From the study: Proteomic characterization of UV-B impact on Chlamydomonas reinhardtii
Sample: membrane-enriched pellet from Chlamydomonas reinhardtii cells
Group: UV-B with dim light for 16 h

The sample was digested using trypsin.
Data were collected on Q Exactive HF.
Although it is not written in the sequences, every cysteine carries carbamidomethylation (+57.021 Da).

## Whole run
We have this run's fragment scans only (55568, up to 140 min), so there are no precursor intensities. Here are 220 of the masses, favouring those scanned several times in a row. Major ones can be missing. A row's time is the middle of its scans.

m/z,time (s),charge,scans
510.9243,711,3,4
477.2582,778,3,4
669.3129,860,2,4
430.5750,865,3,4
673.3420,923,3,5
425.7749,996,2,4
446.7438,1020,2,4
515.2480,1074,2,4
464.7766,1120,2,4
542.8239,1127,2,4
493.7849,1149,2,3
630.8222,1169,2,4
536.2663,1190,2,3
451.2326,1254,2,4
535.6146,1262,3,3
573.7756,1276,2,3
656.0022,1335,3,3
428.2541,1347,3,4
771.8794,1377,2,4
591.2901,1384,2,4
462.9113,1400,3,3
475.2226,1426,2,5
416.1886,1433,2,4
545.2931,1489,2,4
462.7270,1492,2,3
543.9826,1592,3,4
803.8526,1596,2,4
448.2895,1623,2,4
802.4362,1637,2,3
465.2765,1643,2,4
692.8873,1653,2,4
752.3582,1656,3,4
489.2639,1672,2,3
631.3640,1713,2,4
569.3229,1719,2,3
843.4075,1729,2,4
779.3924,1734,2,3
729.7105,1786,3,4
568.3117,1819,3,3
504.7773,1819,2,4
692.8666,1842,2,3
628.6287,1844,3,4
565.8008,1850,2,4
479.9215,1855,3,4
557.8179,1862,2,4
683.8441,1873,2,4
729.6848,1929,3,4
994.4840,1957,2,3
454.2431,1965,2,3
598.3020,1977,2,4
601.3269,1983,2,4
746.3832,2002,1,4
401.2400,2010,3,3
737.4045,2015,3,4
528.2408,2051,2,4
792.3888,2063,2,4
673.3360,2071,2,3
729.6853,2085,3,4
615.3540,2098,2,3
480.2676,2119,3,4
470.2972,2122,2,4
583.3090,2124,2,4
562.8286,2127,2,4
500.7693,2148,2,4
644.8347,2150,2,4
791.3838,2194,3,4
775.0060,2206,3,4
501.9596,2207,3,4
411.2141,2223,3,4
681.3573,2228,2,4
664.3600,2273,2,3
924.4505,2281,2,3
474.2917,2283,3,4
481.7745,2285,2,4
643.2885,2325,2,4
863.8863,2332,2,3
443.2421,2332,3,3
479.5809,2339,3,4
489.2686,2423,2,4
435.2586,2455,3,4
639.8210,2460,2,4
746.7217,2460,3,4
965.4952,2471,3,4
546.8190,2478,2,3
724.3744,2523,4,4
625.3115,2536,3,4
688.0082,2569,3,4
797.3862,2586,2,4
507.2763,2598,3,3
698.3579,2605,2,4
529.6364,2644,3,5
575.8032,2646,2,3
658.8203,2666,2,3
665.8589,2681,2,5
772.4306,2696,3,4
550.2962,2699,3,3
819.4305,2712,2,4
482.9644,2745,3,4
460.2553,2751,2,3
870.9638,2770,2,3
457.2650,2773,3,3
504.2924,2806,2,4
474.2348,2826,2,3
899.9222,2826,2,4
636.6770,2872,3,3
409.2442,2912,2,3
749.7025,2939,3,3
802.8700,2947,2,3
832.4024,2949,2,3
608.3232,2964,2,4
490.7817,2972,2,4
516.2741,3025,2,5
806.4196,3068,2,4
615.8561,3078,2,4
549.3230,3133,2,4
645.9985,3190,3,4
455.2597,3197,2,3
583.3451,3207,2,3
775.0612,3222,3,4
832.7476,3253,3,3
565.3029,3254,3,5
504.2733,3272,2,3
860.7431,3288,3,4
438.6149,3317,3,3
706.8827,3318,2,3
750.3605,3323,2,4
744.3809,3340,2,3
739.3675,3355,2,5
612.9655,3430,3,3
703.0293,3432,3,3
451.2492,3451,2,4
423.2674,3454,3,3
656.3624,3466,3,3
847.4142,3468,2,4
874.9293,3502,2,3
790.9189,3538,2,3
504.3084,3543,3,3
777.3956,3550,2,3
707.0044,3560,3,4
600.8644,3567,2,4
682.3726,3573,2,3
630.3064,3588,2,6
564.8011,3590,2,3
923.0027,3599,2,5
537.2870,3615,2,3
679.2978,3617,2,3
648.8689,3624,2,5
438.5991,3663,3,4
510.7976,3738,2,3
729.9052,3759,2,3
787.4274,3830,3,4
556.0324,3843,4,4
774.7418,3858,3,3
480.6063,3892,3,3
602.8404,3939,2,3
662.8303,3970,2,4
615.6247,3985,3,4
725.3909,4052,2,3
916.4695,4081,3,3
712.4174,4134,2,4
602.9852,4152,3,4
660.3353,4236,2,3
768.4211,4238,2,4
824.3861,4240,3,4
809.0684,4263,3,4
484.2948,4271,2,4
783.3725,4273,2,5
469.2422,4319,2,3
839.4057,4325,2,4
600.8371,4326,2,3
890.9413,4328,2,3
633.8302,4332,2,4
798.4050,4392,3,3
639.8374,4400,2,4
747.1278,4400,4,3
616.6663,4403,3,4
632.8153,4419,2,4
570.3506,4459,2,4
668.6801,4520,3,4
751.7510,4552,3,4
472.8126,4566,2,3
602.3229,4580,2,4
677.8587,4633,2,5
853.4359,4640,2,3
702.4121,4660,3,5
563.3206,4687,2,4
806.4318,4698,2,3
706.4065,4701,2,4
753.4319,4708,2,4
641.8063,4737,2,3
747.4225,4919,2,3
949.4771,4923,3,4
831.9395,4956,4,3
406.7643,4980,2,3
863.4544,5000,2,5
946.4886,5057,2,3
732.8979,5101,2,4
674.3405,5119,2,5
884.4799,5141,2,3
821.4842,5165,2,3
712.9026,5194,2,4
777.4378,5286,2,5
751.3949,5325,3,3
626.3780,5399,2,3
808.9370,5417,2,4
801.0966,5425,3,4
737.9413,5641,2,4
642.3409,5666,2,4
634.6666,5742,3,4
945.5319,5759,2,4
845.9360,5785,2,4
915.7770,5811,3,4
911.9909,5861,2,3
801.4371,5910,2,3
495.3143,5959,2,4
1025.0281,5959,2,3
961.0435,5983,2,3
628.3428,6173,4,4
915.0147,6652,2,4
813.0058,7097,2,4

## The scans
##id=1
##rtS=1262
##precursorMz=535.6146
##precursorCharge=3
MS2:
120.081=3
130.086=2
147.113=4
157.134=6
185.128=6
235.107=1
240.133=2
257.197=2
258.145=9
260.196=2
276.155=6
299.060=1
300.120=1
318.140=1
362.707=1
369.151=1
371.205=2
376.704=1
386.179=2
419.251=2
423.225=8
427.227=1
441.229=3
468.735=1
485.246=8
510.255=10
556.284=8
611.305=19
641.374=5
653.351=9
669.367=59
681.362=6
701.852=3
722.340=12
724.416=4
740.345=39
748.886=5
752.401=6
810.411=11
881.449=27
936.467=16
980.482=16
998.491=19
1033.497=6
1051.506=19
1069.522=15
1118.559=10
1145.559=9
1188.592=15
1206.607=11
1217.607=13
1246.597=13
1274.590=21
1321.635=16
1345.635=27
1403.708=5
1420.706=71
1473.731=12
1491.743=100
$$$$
Rank 1: IAVDRNPVETSFEK
How sure: near certain, 99%
Assignments: 147.11 -> y1, 276.16 -> y2, 423.23 -> y3, 510.26 -> y4, 611.31 -> y5, 740.35 -> y6, 936.47 -> y8, 468.74 -> y8++, 1206.61 -> y10, 1321.64 -> y11, 1420.71 -> y12, 1491.74 -> y13, 185.13 -> b2, 669.37 -> b6, 130.09 -> y1-NH3, 258.15 -> y2-H2O, 722.34 -> y6-H2O, 1188.59 -> y10-H2O, 701.85 -> y12-H2O++, 1473.73 -> y13-H2O, 157.13 -> a2, 641.37 -> a6, 235.11 -> int(SF), 371.21 -> int(VDR), 386.18 -> int(DRN), 485.25 -> int(VDRN), 120.08 -> Imm-F

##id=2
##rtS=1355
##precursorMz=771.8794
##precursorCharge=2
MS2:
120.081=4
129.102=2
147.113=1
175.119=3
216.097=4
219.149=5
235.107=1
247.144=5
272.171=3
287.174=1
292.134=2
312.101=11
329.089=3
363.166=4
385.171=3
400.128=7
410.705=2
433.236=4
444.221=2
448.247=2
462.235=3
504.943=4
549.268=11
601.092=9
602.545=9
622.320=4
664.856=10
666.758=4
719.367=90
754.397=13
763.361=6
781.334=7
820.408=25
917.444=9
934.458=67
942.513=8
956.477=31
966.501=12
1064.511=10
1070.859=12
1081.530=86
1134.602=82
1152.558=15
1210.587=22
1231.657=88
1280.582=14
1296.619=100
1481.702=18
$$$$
Rank 1: VFSGAFNTPSSTTAR
How sure: near certain, 99%
Assignments: 175.12 -> y1, 448.25 -> y4, 622.32 -> y6, 719.37 -> y7, 820.41 -> y8, 934.46 -> y9, 1081.53 -> y10, 1152.56 -> y11, 1296.62 -> y13, 247.14 -> b2, 462.24 -> b5, 1064.51 -> y10-NH3, 444.22 -> b5-H2O, 1280.58 -> b13-NH3, 219.15 -> a2, 763.36 -> parent-NH3++, 216.10 -> int(NT), 235.11 -> int(FS), 363.17 -> int(FNT), 120.08 -> Imm-F

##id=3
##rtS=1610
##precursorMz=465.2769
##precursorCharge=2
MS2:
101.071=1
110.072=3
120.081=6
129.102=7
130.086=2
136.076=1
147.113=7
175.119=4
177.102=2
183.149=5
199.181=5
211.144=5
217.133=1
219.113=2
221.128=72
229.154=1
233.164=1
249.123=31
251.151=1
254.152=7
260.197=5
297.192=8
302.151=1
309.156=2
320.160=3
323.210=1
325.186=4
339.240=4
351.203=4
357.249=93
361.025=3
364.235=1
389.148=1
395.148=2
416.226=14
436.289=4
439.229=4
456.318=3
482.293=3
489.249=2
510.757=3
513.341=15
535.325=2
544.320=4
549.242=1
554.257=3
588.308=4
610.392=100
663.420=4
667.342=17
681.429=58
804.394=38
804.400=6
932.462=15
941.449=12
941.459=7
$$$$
Rank 1: TFAPGVPLK
How sure: near certain, 99%
Assignments: 147.11 -> y1, 260.20 -> y2, 357.25 -> y3, 456.32 -> y4, 513.34 -> y5, 610.39 -> y6, 681.43 -> y7, 249.12 -> b2, 320.16 -> b3, 129.10 -> y1-H2O, 130.09 -> y1-NH3, 339.24 -> y3-H2O, 302.15 -> b3-H2O, 221.13 -> a2, 183.15 -> int(PL-CO), 211.14 -> int(PL), 219.11 -> int(FA), 254.15 -> int(PGV), 325.19 -> int(APGV), 351.20 -> int(PGVP), 120.08 -> Imm-F

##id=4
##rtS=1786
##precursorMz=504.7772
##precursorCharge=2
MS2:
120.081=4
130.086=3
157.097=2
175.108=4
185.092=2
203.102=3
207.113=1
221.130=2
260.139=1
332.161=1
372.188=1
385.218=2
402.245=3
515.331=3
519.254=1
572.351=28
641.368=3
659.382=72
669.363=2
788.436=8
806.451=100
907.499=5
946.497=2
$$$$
Rank 1: TTFSGLNIR
How sure: near certain, 99%
Assignments: 402.25 -> y3, 515.33 -> y4, 572.35 -> y5, 659.38 -> y6, 806.45 -> y7, 907.50 -> y8, 203.10 -> b2, 385.22 -> y3-NH3, 641.37 -> y6-H2O, 788.44 -> y7-H2O, 185.09 -> b2-H2O, 332.16 -> b3-H2O, 175.11 -> a2, 372.19 -> int(SGLN), 120.08 -> Imm-F

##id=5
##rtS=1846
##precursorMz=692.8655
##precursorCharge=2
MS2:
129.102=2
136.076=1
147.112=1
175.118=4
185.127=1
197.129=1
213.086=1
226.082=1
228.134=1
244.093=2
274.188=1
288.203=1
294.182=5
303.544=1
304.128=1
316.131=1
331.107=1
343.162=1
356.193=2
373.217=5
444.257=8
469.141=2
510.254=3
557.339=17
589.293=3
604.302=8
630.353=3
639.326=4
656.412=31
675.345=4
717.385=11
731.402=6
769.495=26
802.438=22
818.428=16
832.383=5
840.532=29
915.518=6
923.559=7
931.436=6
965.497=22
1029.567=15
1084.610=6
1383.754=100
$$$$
Rank 1: AGDGPM(ox)ALVLAPTR
How sure: near certain, 99%
Assignments: 175.12 -> y1, 373.22 -> y3, 444.26 -> y4, 557.34 -> y5, 656.41 -> y6, 769.50 -> y7, 840.53 -> y8, 1084.61 -> y10, 244.09 -> b3, 356.19 -> y3-NH3, 226.08 -> b3-H2O, 316.13 -> int(PM(ox)A)

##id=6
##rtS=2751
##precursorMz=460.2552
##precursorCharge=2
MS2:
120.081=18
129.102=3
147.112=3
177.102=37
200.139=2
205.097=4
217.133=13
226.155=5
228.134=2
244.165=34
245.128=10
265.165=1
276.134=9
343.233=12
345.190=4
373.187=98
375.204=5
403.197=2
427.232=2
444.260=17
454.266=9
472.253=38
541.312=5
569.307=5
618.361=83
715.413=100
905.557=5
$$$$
Rank 1: GFPFQVPK
How sure: near certain, 99%
Assignments: 147.11 -> y1, 244.17 -> y2, 343.23 -> y3, 618.36 -> y5, 715.41 -> y6, 205.10 -> b2, 129.10 -> y1-H2O, 226.16 -> y2-H2O, 454.27 -> y4-NH3, 177.10 -> a2, 200.14 -> int(QV-CO), 217.13 -> int(FP-CO), 228.13 -> int(QV), 245.13 -> int(FP), 276.13 -> int(FQ), 373.19 -> int(PFQ), 375.20 -> int(FQV), 472.25 -> int(PFQV), 569.31 -> int(PFQVP), 120.08 -> Imm-F

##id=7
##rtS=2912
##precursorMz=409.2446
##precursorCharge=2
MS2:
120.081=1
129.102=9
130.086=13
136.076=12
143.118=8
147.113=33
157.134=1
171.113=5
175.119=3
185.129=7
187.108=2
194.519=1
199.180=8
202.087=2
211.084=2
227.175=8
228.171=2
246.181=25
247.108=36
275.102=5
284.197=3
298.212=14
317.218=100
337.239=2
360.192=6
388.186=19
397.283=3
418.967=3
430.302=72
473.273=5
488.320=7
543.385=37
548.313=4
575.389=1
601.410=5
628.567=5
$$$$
Rank 1: (pyro)-QYLIAVK
How sure: near certain, 99%
Assignments: 147.11 -> y1, 246.18 -> y2, 317.22 -> y3, 430.30 -> y4, 543.39 -> y5, 275.10 -> b2, 388.19 -> b3, 129.10 -> y1-H2O, 130.09 -> y1-NH3, 228.17 -> y2-H2O, 247.11 -> a2, 360.19 -> a3, 143.12 -> int(AV-CO), 157.13 -> int(IA-CO), 171.11 -> int(AV), 185.13 -> int(IA), 199.18 -> int(LI-CO), 227.18 -> int(LI), 284.20 -> int(IAV), 298.21 -> int(LIA), 397.28 -> int(LIAV), 136.08 -> Imm-Y

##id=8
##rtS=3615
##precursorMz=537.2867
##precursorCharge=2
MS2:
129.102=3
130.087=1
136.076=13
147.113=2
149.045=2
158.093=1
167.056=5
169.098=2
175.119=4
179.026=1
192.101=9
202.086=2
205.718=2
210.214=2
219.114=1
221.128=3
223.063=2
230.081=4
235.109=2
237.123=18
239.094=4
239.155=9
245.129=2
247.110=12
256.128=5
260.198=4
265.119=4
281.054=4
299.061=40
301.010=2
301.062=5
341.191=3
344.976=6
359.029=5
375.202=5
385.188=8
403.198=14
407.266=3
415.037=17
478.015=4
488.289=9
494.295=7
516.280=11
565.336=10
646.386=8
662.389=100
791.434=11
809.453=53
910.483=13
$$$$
Rank 1: YTFPASFLK
How sure: near certain, 99%
Assignments: 147.11 -> y1, 260.20 -> y2, 407.27 -> y3, 494.30 -> y4, 565.34 -> y5, 662.39 -> y6, 809.45 -> y7, 265.12 -> b2, 129.10 -> y1-H2O, 130.09 -> y1-NH3, 247.11 -> b2-H2O, 237.12 -> a2, 169.10 -> int(PA), 235.11 -> int(SF), 245.13 -> int(FP), 256.13 -> int(PAS), 403.20 -> int(FPAS), 516.28 -> int(PASFL), 136.08 -> Imm-Y

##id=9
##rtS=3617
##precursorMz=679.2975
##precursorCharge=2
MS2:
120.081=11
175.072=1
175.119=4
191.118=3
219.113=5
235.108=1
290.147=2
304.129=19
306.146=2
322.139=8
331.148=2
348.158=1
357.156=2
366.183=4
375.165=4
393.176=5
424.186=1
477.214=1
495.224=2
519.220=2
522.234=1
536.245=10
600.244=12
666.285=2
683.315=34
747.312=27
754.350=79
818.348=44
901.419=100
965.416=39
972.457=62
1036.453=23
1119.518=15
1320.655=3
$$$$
Rank 1: SSFAFAFYM(ox)DR
How sure: near certain, 99%
Assignments: 175.12 -> y1, 290.15 -> y2, 600.24 -> y4, 747.31 -> y5, 818.35 -> y6, 965.42 -> y7, 1036.45 -> y8, 175.07 -> b2, 322.14 -> b3, 393.18 -> b4, 536.25 -> y4-CH4SO, 683.32 -> y5-CH4SO, 754.35 -> y6-CH4SO, 901.42 -> y7-CH4SO, 972.46 -> y8-CH4SO, 1119.52 -> y9-CH4SO, 304.13 -> b3-H2O, 375.17 -> b4-H2O, 522.23 -> b5-H2O, 306.15 -> int(SFA), 366.18 -> int(FAF), 120.08 -> Imm-F

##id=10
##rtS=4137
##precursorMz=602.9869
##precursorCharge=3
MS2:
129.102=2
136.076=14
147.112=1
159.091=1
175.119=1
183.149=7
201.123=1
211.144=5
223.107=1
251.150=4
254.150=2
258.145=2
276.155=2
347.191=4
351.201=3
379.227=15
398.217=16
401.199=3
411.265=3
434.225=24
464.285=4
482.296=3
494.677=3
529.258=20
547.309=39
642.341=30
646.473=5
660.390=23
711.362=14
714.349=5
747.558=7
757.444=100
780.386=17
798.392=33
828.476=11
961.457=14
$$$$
Rank 1: IHFMLSSYAPIISAEK
How sure: near certain, 99%
Assignments: 147.11 -> y1, 276.16 -> y2, 347.19 -> y3, 434.23 -> y4, 547.31 -> y5, 660.39 -> y6, 757.44 -> y7, 379.23 -> y7++, 828.48 -> y8, 251.15 -> b2, 398.22 -> b3, 529.26 -> b4, 642.34 -> b5, 129.10 -> y1-H2O, 258.15 -> y2-H2O, 711.36 -> b6-H2O, 798.39 -> b7-H2O, 961.46 -> b8-H2O, 183.15 -> int(PI-CO), 201.12 -> int(LS), 211.14 -> int(PI), 482.30 -> int(PIISA), 136.08 -> Imm-Y

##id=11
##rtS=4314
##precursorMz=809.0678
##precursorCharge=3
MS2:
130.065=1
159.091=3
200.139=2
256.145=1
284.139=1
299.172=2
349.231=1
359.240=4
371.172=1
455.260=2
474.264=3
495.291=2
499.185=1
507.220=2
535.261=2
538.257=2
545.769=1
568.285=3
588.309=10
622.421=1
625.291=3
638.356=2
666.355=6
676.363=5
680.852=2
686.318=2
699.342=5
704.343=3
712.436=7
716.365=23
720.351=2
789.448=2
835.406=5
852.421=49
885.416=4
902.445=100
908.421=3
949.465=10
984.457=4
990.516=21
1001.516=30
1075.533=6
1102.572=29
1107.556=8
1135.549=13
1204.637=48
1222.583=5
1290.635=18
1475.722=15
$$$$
Rank 1: NLSTHLADPWSTTVWQNDLAR
How sure: near certain, 99%
Assignments: 359.24 -> y3, 474.26 -> y4, 588.31 -> y5, 716.37 -> y6, 902.45 -> y7, 1001.52 -> y8, 1102.57 -> y9, 1290.64 -> y11, 704.34 -> y18+++, 666.36 -> b6, 852.42 -> b8, 949.47 -> b9, 1135.55 -> b10, 568.29 -> b10++, 1222.58 -> b11, 699.34 -> y6-NH3, 885.42 -> y7-NH3, 535.26 -> b5-H2O, 200.14 -> a2, 638.36 -> a6, 1107.56 -> a10, 256.15 -> int(PW-CO), 284.14 -> int(PW), 371.17 -> int(PWS), 159.09 -> Imm-W

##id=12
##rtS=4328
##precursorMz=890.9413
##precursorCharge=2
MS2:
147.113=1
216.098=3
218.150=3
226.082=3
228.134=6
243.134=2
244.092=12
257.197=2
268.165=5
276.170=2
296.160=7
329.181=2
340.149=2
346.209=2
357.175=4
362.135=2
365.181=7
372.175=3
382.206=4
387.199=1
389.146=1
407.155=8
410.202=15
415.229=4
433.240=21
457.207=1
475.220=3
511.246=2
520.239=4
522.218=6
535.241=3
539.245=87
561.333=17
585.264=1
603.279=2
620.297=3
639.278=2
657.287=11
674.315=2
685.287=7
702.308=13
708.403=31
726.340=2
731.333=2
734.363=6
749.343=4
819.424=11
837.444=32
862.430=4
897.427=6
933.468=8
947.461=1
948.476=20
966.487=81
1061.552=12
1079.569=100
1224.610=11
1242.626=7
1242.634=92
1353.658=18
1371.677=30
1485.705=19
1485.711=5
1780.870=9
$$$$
Rank 1: (pyro)-QAINEYLEEFKSQAK
How sure: near certain, 99%
Assignments: 147.11 -> y1, 218.15 -> y2, 346.21 -> y3, 433.24 -> y4, 561.33 -> y5, 708.40 -> y6, 837.44 -> y7, 966.49 -> y8, 1079.57 -> y9, 1242.63 -> y10, 1371.68 -> y11, 1485.71 -> y12, 296.16 -> b3, 410.20 -> b4, 539.25 -> b5, 702.31 -> b6, 329.18 -> y3-NH3, 415.23 -> y4-H2O, 948.48 -> y8-H2O, 1061.55 -> y9-H2O, 1353.66 -> y11-H2O, 734.36 -> y12-H2O++, 522.22 -> b5-NH3, 685.29 -> b6-NH3, 268.17 -> a3, 382.21 -> a4, 674.32 -> a6, 1780.87 -> parent, 216.10 -> int(SQ), 226.08 -> int(NE-H2O), 228.13 -> int(IN), 243.13 -> int(LE), 244.09 -> int(NE), 276.17 -> int(FK), 357.18 -> int(INE), 372.18 -> int(LEE), 389.15 -> int(NEY-H2O), 407.16 -> int(NEY), 520.24 -> int(INEY), 535.24 -> int(EYLE)

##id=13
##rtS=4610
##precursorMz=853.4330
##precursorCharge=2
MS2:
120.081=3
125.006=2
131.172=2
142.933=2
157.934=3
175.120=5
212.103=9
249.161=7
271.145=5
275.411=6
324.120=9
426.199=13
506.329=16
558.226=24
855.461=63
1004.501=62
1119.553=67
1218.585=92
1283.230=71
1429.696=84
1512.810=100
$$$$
Rank 1: LYPNVDFYSGLVYR
How sure: very likely, 90%
Assignments: 175.12 -> y1, 1004.50 -> y8, 1119.55 -> y9, 1429.70 -> y12, 249.16 -> a2, 426.20 -> int(PNVD), 120.08 -> Imm-F

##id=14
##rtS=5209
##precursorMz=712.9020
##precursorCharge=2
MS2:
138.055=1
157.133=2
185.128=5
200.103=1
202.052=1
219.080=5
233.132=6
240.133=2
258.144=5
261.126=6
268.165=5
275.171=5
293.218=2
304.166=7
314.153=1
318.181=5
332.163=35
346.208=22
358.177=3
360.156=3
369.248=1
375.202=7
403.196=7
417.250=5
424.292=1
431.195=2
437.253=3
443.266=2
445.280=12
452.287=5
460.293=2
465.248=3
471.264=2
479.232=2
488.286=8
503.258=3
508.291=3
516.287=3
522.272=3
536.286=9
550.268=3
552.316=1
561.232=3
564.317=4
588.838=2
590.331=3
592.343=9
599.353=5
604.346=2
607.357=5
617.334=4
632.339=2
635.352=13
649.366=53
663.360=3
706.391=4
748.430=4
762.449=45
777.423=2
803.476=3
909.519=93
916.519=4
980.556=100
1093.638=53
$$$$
Rank 1: LAM(ox)LAFLGFVAQK
How sure: near certain, 99%
Assignments: 275.17 -> y2, 346.21 -> y3, 445.28 -> y4, 592.34 -> y5, 649.37 -> y6, 762.45 -> y7, 909.52 -> y8, 980.56 -> y9, 1093.64 -> y10, 185.13 -> b2, 332.16 -> b3, 516.29 -> b5, 663.36 -> b6, 258.14 -> y2-NH3, 632.34 -> y6-NH3, 268.17 -> b3-CH4SO, 314.15 -> b3-H2O, 452.29 -> b5-CH4SO, 599.35 -> b6-CH4SO, 157.13 -> a2, 304.17 -> a3, 200.10 -> int(AQ), 219.08 -> int(AM(ox)), 233.13 -> int(M(ox)L-CO), 261.13 -> int(M(ox)L), 318.18 -> int(FLG), 375.20 -> int(GFVA), 417.25 -> int(LGFV), 465.25 -> int(FLGF), 479.23 -> int(M(ox)LAF)

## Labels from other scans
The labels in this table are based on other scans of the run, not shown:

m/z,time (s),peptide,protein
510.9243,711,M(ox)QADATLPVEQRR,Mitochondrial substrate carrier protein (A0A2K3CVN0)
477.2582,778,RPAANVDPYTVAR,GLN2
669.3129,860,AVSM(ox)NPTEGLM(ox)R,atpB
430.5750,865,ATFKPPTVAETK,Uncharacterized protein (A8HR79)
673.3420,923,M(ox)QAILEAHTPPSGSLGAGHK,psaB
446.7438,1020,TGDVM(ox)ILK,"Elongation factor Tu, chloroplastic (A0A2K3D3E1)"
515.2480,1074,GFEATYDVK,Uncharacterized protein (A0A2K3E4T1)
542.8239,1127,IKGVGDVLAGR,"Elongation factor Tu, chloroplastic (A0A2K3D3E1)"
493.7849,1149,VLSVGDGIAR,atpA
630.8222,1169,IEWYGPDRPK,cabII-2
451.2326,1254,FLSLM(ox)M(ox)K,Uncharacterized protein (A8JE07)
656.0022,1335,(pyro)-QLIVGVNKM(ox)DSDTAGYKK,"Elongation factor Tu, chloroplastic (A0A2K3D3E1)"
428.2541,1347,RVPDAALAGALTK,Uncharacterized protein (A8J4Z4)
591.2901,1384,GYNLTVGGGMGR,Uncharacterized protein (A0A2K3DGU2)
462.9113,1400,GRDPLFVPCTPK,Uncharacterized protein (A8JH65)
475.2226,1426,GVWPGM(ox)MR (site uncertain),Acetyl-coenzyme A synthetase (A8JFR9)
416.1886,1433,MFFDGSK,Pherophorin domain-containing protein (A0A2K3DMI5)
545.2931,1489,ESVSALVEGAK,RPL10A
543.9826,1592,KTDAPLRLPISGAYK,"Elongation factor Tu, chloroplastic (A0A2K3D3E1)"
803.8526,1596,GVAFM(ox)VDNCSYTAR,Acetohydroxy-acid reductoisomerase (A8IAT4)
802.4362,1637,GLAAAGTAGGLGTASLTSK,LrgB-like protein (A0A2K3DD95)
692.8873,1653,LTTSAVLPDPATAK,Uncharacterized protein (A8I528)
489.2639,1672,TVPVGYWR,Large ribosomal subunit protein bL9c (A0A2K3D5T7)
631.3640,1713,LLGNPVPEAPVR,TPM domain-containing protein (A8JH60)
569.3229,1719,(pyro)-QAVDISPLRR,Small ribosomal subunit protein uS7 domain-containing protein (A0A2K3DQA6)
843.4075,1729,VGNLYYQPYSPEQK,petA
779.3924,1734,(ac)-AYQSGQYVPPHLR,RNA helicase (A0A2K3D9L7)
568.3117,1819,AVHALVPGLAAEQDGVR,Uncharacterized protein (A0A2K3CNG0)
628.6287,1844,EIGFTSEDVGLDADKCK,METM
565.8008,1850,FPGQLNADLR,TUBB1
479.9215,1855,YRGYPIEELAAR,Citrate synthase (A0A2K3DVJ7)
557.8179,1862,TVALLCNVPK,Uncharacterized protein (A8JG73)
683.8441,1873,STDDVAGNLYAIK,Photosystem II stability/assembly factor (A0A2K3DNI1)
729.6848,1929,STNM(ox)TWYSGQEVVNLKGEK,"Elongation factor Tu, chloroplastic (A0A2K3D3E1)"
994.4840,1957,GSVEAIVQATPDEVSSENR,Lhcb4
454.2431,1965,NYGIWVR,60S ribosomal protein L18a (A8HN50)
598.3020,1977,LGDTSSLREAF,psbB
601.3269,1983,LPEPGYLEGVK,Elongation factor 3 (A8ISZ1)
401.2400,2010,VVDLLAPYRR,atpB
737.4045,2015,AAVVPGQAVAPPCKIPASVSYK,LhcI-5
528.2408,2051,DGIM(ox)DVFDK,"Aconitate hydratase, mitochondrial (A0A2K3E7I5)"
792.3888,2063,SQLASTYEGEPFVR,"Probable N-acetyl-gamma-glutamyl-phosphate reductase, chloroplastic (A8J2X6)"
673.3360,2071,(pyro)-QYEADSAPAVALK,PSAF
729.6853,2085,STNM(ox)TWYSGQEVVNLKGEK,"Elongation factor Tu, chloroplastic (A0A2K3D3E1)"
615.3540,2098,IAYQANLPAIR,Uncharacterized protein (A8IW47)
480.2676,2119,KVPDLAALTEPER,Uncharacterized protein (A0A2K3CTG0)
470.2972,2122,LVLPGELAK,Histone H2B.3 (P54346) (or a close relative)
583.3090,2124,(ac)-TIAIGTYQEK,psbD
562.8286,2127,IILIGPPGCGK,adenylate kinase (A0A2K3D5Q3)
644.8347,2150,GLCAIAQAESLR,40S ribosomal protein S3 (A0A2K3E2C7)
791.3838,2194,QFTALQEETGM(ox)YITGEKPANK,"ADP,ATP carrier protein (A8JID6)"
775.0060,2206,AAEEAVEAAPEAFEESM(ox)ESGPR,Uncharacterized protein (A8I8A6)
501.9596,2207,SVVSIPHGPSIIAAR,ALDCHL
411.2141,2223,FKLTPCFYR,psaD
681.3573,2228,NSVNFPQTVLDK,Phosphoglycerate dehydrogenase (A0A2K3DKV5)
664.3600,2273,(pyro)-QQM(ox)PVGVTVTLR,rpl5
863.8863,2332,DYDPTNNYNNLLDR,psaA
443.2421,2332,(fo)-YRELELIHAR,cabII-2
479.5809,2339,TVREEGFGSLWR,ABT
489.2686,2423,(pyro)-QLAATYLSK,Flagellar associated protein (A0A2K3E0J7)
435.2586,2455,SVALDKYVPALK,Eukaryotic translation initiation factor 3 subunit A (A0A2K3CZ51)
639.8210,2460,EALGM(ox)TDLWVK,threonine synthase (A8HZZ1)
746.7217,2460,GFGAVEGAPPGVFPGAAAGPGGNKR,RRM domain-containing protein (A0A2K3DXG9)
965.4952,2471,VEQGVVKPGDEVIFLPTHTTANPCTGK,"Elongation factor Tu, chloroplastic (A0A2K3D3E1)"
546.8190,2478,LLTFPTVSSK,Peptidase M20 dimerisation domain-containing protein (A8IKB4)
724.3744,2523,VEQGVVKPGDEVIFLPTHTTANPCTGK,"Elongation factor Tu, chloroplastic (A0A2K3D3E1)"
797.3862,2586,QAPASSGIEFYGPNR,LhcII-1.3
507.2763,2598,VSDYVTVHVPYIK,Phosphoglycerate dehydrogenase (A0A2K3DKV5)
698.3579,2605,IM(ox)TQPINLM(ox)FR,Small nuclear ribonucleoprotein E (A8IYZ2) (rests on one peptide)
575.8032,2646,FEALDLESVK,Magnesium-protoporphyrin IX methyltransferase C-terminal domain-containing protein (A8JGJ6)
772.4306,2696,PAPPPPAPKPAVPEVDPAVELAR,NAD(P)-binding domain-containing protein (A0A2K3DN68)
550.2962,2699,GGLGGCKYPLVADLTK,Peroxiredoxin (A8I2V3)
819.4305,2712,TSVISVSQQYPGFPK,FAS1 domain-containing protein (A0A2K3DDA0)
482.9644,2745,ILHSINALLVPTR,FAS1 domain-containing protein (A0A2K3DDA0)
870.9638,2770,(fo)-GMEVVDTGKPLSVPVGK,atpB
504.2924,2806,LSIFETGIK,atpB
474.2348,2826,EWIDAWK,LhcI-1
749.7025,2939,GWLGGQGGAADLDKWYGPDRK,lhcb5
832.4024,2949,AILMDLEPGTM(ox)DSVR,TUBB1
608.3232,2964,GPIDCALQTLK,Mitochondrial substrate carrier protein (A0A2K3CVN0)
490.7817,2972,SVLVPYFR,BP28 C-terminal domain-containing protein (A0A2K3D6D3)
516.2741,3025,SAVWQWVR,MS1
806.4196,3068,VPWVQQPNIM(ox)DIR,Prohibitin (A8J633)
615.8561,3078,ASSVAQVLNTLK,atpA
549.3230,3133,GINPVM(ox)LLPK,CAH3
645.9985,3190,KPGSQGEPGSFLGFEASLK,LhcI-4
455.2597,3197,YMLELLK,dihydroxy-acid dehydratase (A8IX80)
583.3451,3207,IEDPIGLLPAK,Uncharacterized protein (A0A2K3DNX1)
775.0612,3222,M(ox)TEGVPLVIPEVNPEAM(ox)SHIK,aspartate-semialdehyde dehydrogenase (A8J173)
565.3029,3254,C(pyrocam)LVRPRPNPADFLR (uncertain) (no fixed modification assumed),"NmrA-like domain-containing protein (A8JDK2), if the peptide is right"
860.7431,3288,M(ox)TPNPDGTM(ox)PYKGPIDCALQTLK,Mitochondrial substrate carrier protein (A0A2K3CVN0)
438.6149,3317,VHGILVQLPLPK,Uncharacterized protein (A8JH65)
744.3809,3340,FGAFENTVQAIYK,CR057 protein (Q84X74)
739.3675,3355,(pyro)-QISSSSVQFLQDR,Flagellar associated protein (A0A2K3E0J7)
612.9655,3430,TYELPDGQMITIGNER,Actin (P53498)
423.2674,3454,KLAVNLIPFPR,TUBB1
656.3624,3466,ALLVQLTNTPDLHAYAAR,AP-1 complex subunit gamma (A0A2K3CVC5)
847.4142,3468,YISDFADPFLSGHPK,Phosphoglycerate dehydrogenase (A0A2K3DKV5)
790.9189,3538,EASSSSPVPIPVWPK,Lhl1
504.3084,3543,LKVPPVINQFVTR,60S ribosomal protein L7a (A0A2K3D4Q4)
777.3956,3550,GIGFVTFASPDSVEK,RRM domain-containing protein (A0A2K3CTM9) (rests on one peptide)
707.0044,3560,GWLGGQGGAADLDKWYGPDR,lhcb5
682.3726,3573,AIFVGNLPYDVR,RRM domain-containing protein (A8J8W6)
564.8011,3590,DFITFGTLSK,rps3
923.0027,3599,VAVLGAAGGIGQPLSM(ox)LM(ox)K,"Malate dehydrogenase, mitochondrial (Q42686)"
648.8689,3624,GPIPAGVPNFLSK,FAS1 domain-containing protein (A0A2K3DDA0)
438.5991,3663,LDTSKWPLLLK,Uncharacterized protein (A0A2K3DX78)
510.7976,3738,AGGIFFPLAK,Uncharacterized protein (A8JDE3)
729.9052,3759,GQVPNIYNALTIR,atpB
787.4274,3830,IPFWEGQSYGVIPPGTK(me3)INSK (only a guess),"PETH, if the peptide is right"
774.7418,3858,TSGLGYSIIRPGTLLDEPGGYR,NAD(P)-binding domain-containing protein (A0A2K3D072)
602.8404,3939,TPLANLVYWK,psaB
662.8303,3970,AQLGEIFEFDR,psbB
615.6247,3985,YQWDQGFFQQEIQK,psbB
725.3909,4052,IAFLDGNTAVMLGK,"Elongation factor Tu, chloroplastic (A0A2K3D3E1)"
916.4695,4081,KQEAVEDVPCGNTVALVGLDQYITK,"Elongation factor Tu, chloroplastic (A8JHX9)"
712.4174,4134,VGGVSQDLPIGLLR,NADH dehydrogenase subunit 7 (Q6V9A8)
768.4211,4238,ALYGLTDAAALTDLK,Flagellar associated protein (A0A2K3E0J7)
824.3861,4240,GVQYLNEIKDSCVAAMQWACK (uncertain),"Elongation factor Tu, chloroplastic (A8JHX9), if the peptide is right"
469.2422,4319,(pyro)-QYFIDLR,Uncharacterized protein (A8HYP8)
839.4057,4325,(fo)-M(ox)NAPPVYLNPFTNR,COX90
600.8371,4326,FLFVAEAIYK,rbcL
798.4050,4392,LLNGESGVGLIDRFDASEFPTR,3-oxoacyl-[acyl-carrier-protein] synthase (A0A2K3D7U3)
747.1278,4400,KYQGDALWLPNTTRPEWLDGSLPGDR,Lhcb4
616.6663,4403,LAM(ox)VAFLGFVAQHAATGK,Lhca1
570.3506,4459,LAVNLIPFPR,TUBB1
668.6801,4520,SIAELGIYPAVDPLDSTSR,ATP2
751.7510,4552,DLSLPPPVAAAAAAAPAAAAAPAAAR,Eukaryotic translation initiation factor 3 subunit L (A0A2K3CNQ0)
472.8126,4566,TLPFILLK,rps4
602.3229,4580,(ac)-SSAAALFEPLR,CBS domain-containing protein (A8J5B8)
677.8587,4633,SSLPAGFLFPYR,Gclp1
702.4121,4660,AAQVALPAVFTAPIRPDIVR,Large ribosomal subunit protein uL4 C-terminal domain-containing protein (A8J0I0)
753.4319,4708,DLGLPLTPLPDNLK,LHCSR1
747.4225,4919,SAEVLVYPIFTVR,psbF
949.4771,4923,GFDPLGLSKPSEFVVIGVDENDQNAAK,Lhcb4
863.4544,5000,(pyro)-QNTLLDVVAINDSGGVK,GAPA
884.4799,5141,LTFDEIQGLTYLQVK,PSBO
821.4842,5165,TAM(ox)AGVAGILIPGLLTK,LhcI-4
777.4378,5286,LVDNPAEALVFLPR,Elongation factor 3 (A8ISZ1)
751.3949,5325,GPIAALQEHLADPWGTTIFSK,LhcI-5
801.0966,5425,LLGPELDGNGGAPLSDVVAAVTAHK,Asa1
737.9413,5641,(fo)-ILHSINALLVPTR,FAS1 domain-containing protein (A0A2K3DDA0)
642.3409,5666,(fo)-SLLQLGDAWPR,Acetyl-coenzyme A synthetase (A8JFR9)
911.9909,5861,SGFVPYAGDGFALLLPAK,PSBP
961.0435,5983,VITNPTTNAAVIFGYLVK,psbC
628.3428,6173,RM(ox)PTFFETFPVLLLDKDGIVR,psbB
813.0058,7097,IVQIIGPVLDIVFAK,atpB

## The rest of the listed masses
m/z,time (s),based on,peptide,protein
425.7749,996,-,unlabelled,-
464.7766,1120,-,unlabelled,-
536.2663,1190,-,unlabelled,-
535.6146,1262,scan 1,IAVDRNPVETSFEK,psaA
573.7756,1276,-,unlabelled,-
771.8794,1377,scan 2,VFSGAFNTPSSTTAR,Mitochondrial NADH:ubiquinone oxidoreductase 23 kDa subunit (Q6QAY4)
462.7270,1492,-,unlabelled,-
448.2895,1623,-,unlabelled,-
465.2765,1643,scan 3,TFAPGVPLK,"Aconitate hydratase, mitochondrial (A0A2K3E7I5)"
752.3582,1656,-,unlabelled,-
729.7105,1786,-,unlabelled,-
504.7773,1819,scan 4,TTFSGLNIR,FAS1 domain-containing protein (A0A2K3DDA0)
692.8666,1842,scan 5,AGDGPM(ox)ALVLAPTR,RNA helicase (A0A2K3DW82)
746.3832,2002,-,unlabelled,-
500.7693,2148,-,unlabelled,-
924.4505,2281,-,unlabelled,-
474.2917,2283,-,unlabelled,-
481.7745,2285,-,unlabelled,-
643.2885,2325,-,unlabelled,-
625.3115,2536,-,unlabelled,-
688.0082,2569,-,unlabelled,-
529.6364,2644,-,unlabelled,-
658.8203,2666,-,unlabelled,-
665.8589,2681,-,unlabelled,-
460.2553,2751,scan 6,GFPFQVPK,peptidylprolyl isomerase (A8IRU6)
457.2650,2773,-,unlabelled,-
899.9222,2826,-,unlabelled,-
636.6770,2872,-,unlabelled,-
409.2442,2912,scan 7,(pyro)-QYLIAVK,PSAF
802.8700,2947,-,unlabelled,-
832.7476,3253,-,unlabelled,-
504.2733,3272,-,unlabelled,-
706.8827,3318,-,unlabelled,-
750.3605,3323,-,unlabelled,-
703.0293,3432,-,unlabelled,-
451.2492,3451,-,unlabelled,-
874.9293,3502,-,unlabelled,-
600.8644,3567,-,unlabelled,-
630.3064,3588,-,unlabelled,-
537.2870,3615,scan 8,YTFPASFLK,GMP phosphodiesterase delta subunit domain-containing protein (A8JFW5)
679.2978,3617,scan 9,SSFAFAFYM(ox)DR,"Elongation factor Tu, chloroplastic (A0A2K3D3E1)"
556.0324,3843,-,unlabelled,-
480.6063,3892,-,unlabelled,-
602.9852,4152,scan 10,IHFMLSSYAPIISAEK,TUBA1 (or a close relative)
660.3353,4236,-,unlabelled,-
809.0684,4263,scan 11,NLSTHLADPWSTTVWQNDLAR,LhcI-1
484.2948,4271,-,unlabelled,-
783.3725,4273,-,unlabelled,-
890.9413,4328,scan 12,(pyro)-QAINEYLEEFKSQAK,atpA
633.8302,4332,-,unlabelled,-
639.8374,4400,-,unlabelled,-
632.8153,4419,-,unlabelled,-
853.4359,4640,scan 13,LYPNVDFYSGLVYR,Citrate synthase (A0A2K3DVJ7)
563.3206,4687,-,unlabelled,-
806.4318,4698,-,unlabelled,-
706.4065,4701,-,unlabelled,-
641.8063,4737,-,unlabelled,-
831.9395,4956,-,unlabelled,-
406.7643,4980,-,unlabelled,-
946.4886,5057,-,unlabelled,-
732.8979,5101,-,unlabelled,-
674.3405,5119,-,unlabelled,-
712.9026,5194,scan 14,LAM(ox)LAFLGFVAQK,LhcI-4
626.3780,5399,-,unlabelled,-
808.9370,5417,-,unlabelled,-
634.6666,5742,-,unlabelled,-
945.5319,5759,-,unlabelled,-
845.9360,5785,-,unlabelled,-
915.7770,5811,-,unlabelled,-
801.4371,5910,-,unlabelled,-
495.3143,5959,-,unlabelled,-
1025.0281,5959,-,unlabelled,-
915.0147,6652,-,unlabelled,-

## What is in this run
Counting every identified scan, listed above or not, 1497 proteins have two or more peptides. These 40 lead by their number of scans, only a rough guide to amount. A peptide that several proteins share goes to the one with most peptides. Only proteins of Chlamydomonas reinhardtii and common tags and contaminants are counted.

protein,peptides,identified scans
"Chlorophyll a-b binding protein, chloroplastic (cabII-2, Q9AXF6)",28,235
"Elongation factor Tu, chloroplastic (CHLRE_12g498600v5, A0A2K3D3E1)",42,191
"ATP synthase subunit beta, chloroplastic (atpB, P06541)",31,144
"Photosystem II CP47 reaction center protein (psbB, P37255)",19,115
"Tubulin beta-1/beta-2 chain (TUBB1, P04690)",23,84
"Photosystem II CP43 reaction center protein (psbC, P10898)",14,78
"Cytochrome f (petA, P23577)",20,77
"AAA+ ATPase domain-containing protein (CHLRE_17g720050v5, A8J6C7)",23,74
"Small ribosomal subunit protein uS2c (rps2, A0A218N8X3)",35,70
"ATP synthase subunit alpha, chloroplastic (atpA, P26526)",19,70
"Malate synthase (MS1, Q6X898)",23,69
"ATP synthase subunit beta, mitochondrial (ATP2, P38482)",22,67
"Oxygen-evolving enhancer protein 2, chloroplastic (PSBP, P11471)",21,66
"Elongation factor Tu, chloroplastic (CHLRE_12g516200v5, A8JHX9)",39,64
"AAA+ ATPase domain-containing protein (CHLRE_12g485800v5, A8IL08)",29,64
"Acetyl-coenzyme A synthetase (CHLRE_07g353450v5, A8JFR9)",26,64
"ATP synthase subunit alpha (atpA, Q96550)",28,63
"5-methyltetrahydropteroyltriglutamate--homocysteine S-methyltransferase (CHLRE_03g180750v5, A8JH37)",31,62
"Oxygen-evolving enhancer protein 1, chloroplastic (PSBO, P12853)",27,62
"Aconitate hydratase, mitochondrial (CHLRE_01g042750v5, A0A2K3E7I5)",30,61
"Uncharacterized protein (CHLRE_09g392867v5, A0A2K3DCH9)",37,59
"Mitochondrial substrate carrier protein (CHLRE_16g672650v5, A0A2K3CVN0)",17,59
"Phosphoglycerate dehydrogenase (CHLRE_07g344400v5, A0A2K3DKV5)",33,58
"Photosystem I P700 chlorophyll a apoprotein A1 (psaA, P12154)",10,58
"Photosystem II D2 protein (psbD, P06007)",11,57
"ADP,ATP carrier protein (ABT, P27080)",21,56
"Pherophorin domain-containing protein (CHLRE_06g258800v5, A0A2K3DMI5)",19,56
"Chlorophyll a-b binding protein CP29 (Lhcb4, Q93WD2)",18,56
"Trypsin (P00761, Sus scrofa), a common contaminant",6,56
"FAS1 domain-containing protein (CHLRE_09g394200v5, A0A2K3DDA0)",20,53
"ADP,ATP carrier protein (CHLRE_08g358526v5, A8JID6)",15,52
"Tubulin alpha-1 chain (TUBA1, P09204)",19,51
"Elongation factor 3 (CHLRE_04g222700v5, A8ISZ1)",29,50
"Fructose-bisphosphate aldolase 1, chloroplastic (ALDCHL, Q42690)",18,49
"Uncharacterized protein (CHLRE_01g002500v5, A0A2K3E4T1)",21,48
"Uncharacterized protein (CHLRE_01g013700v5, A8HPF4)",19,48
"Acetohydroxy-acid reductoisomerase (CHLRE_10g434750v5, A8IAT4)",17,47
"Elongation factor G, chloroplastic (CHLRE_02g076250v5, A0A2K3E076)",27,44
"Heat shock 70 kDa protein (HSP70, P25840)",21,44
"Small ribosomal subunit protein uS3c (rps3, Q08365)",26,43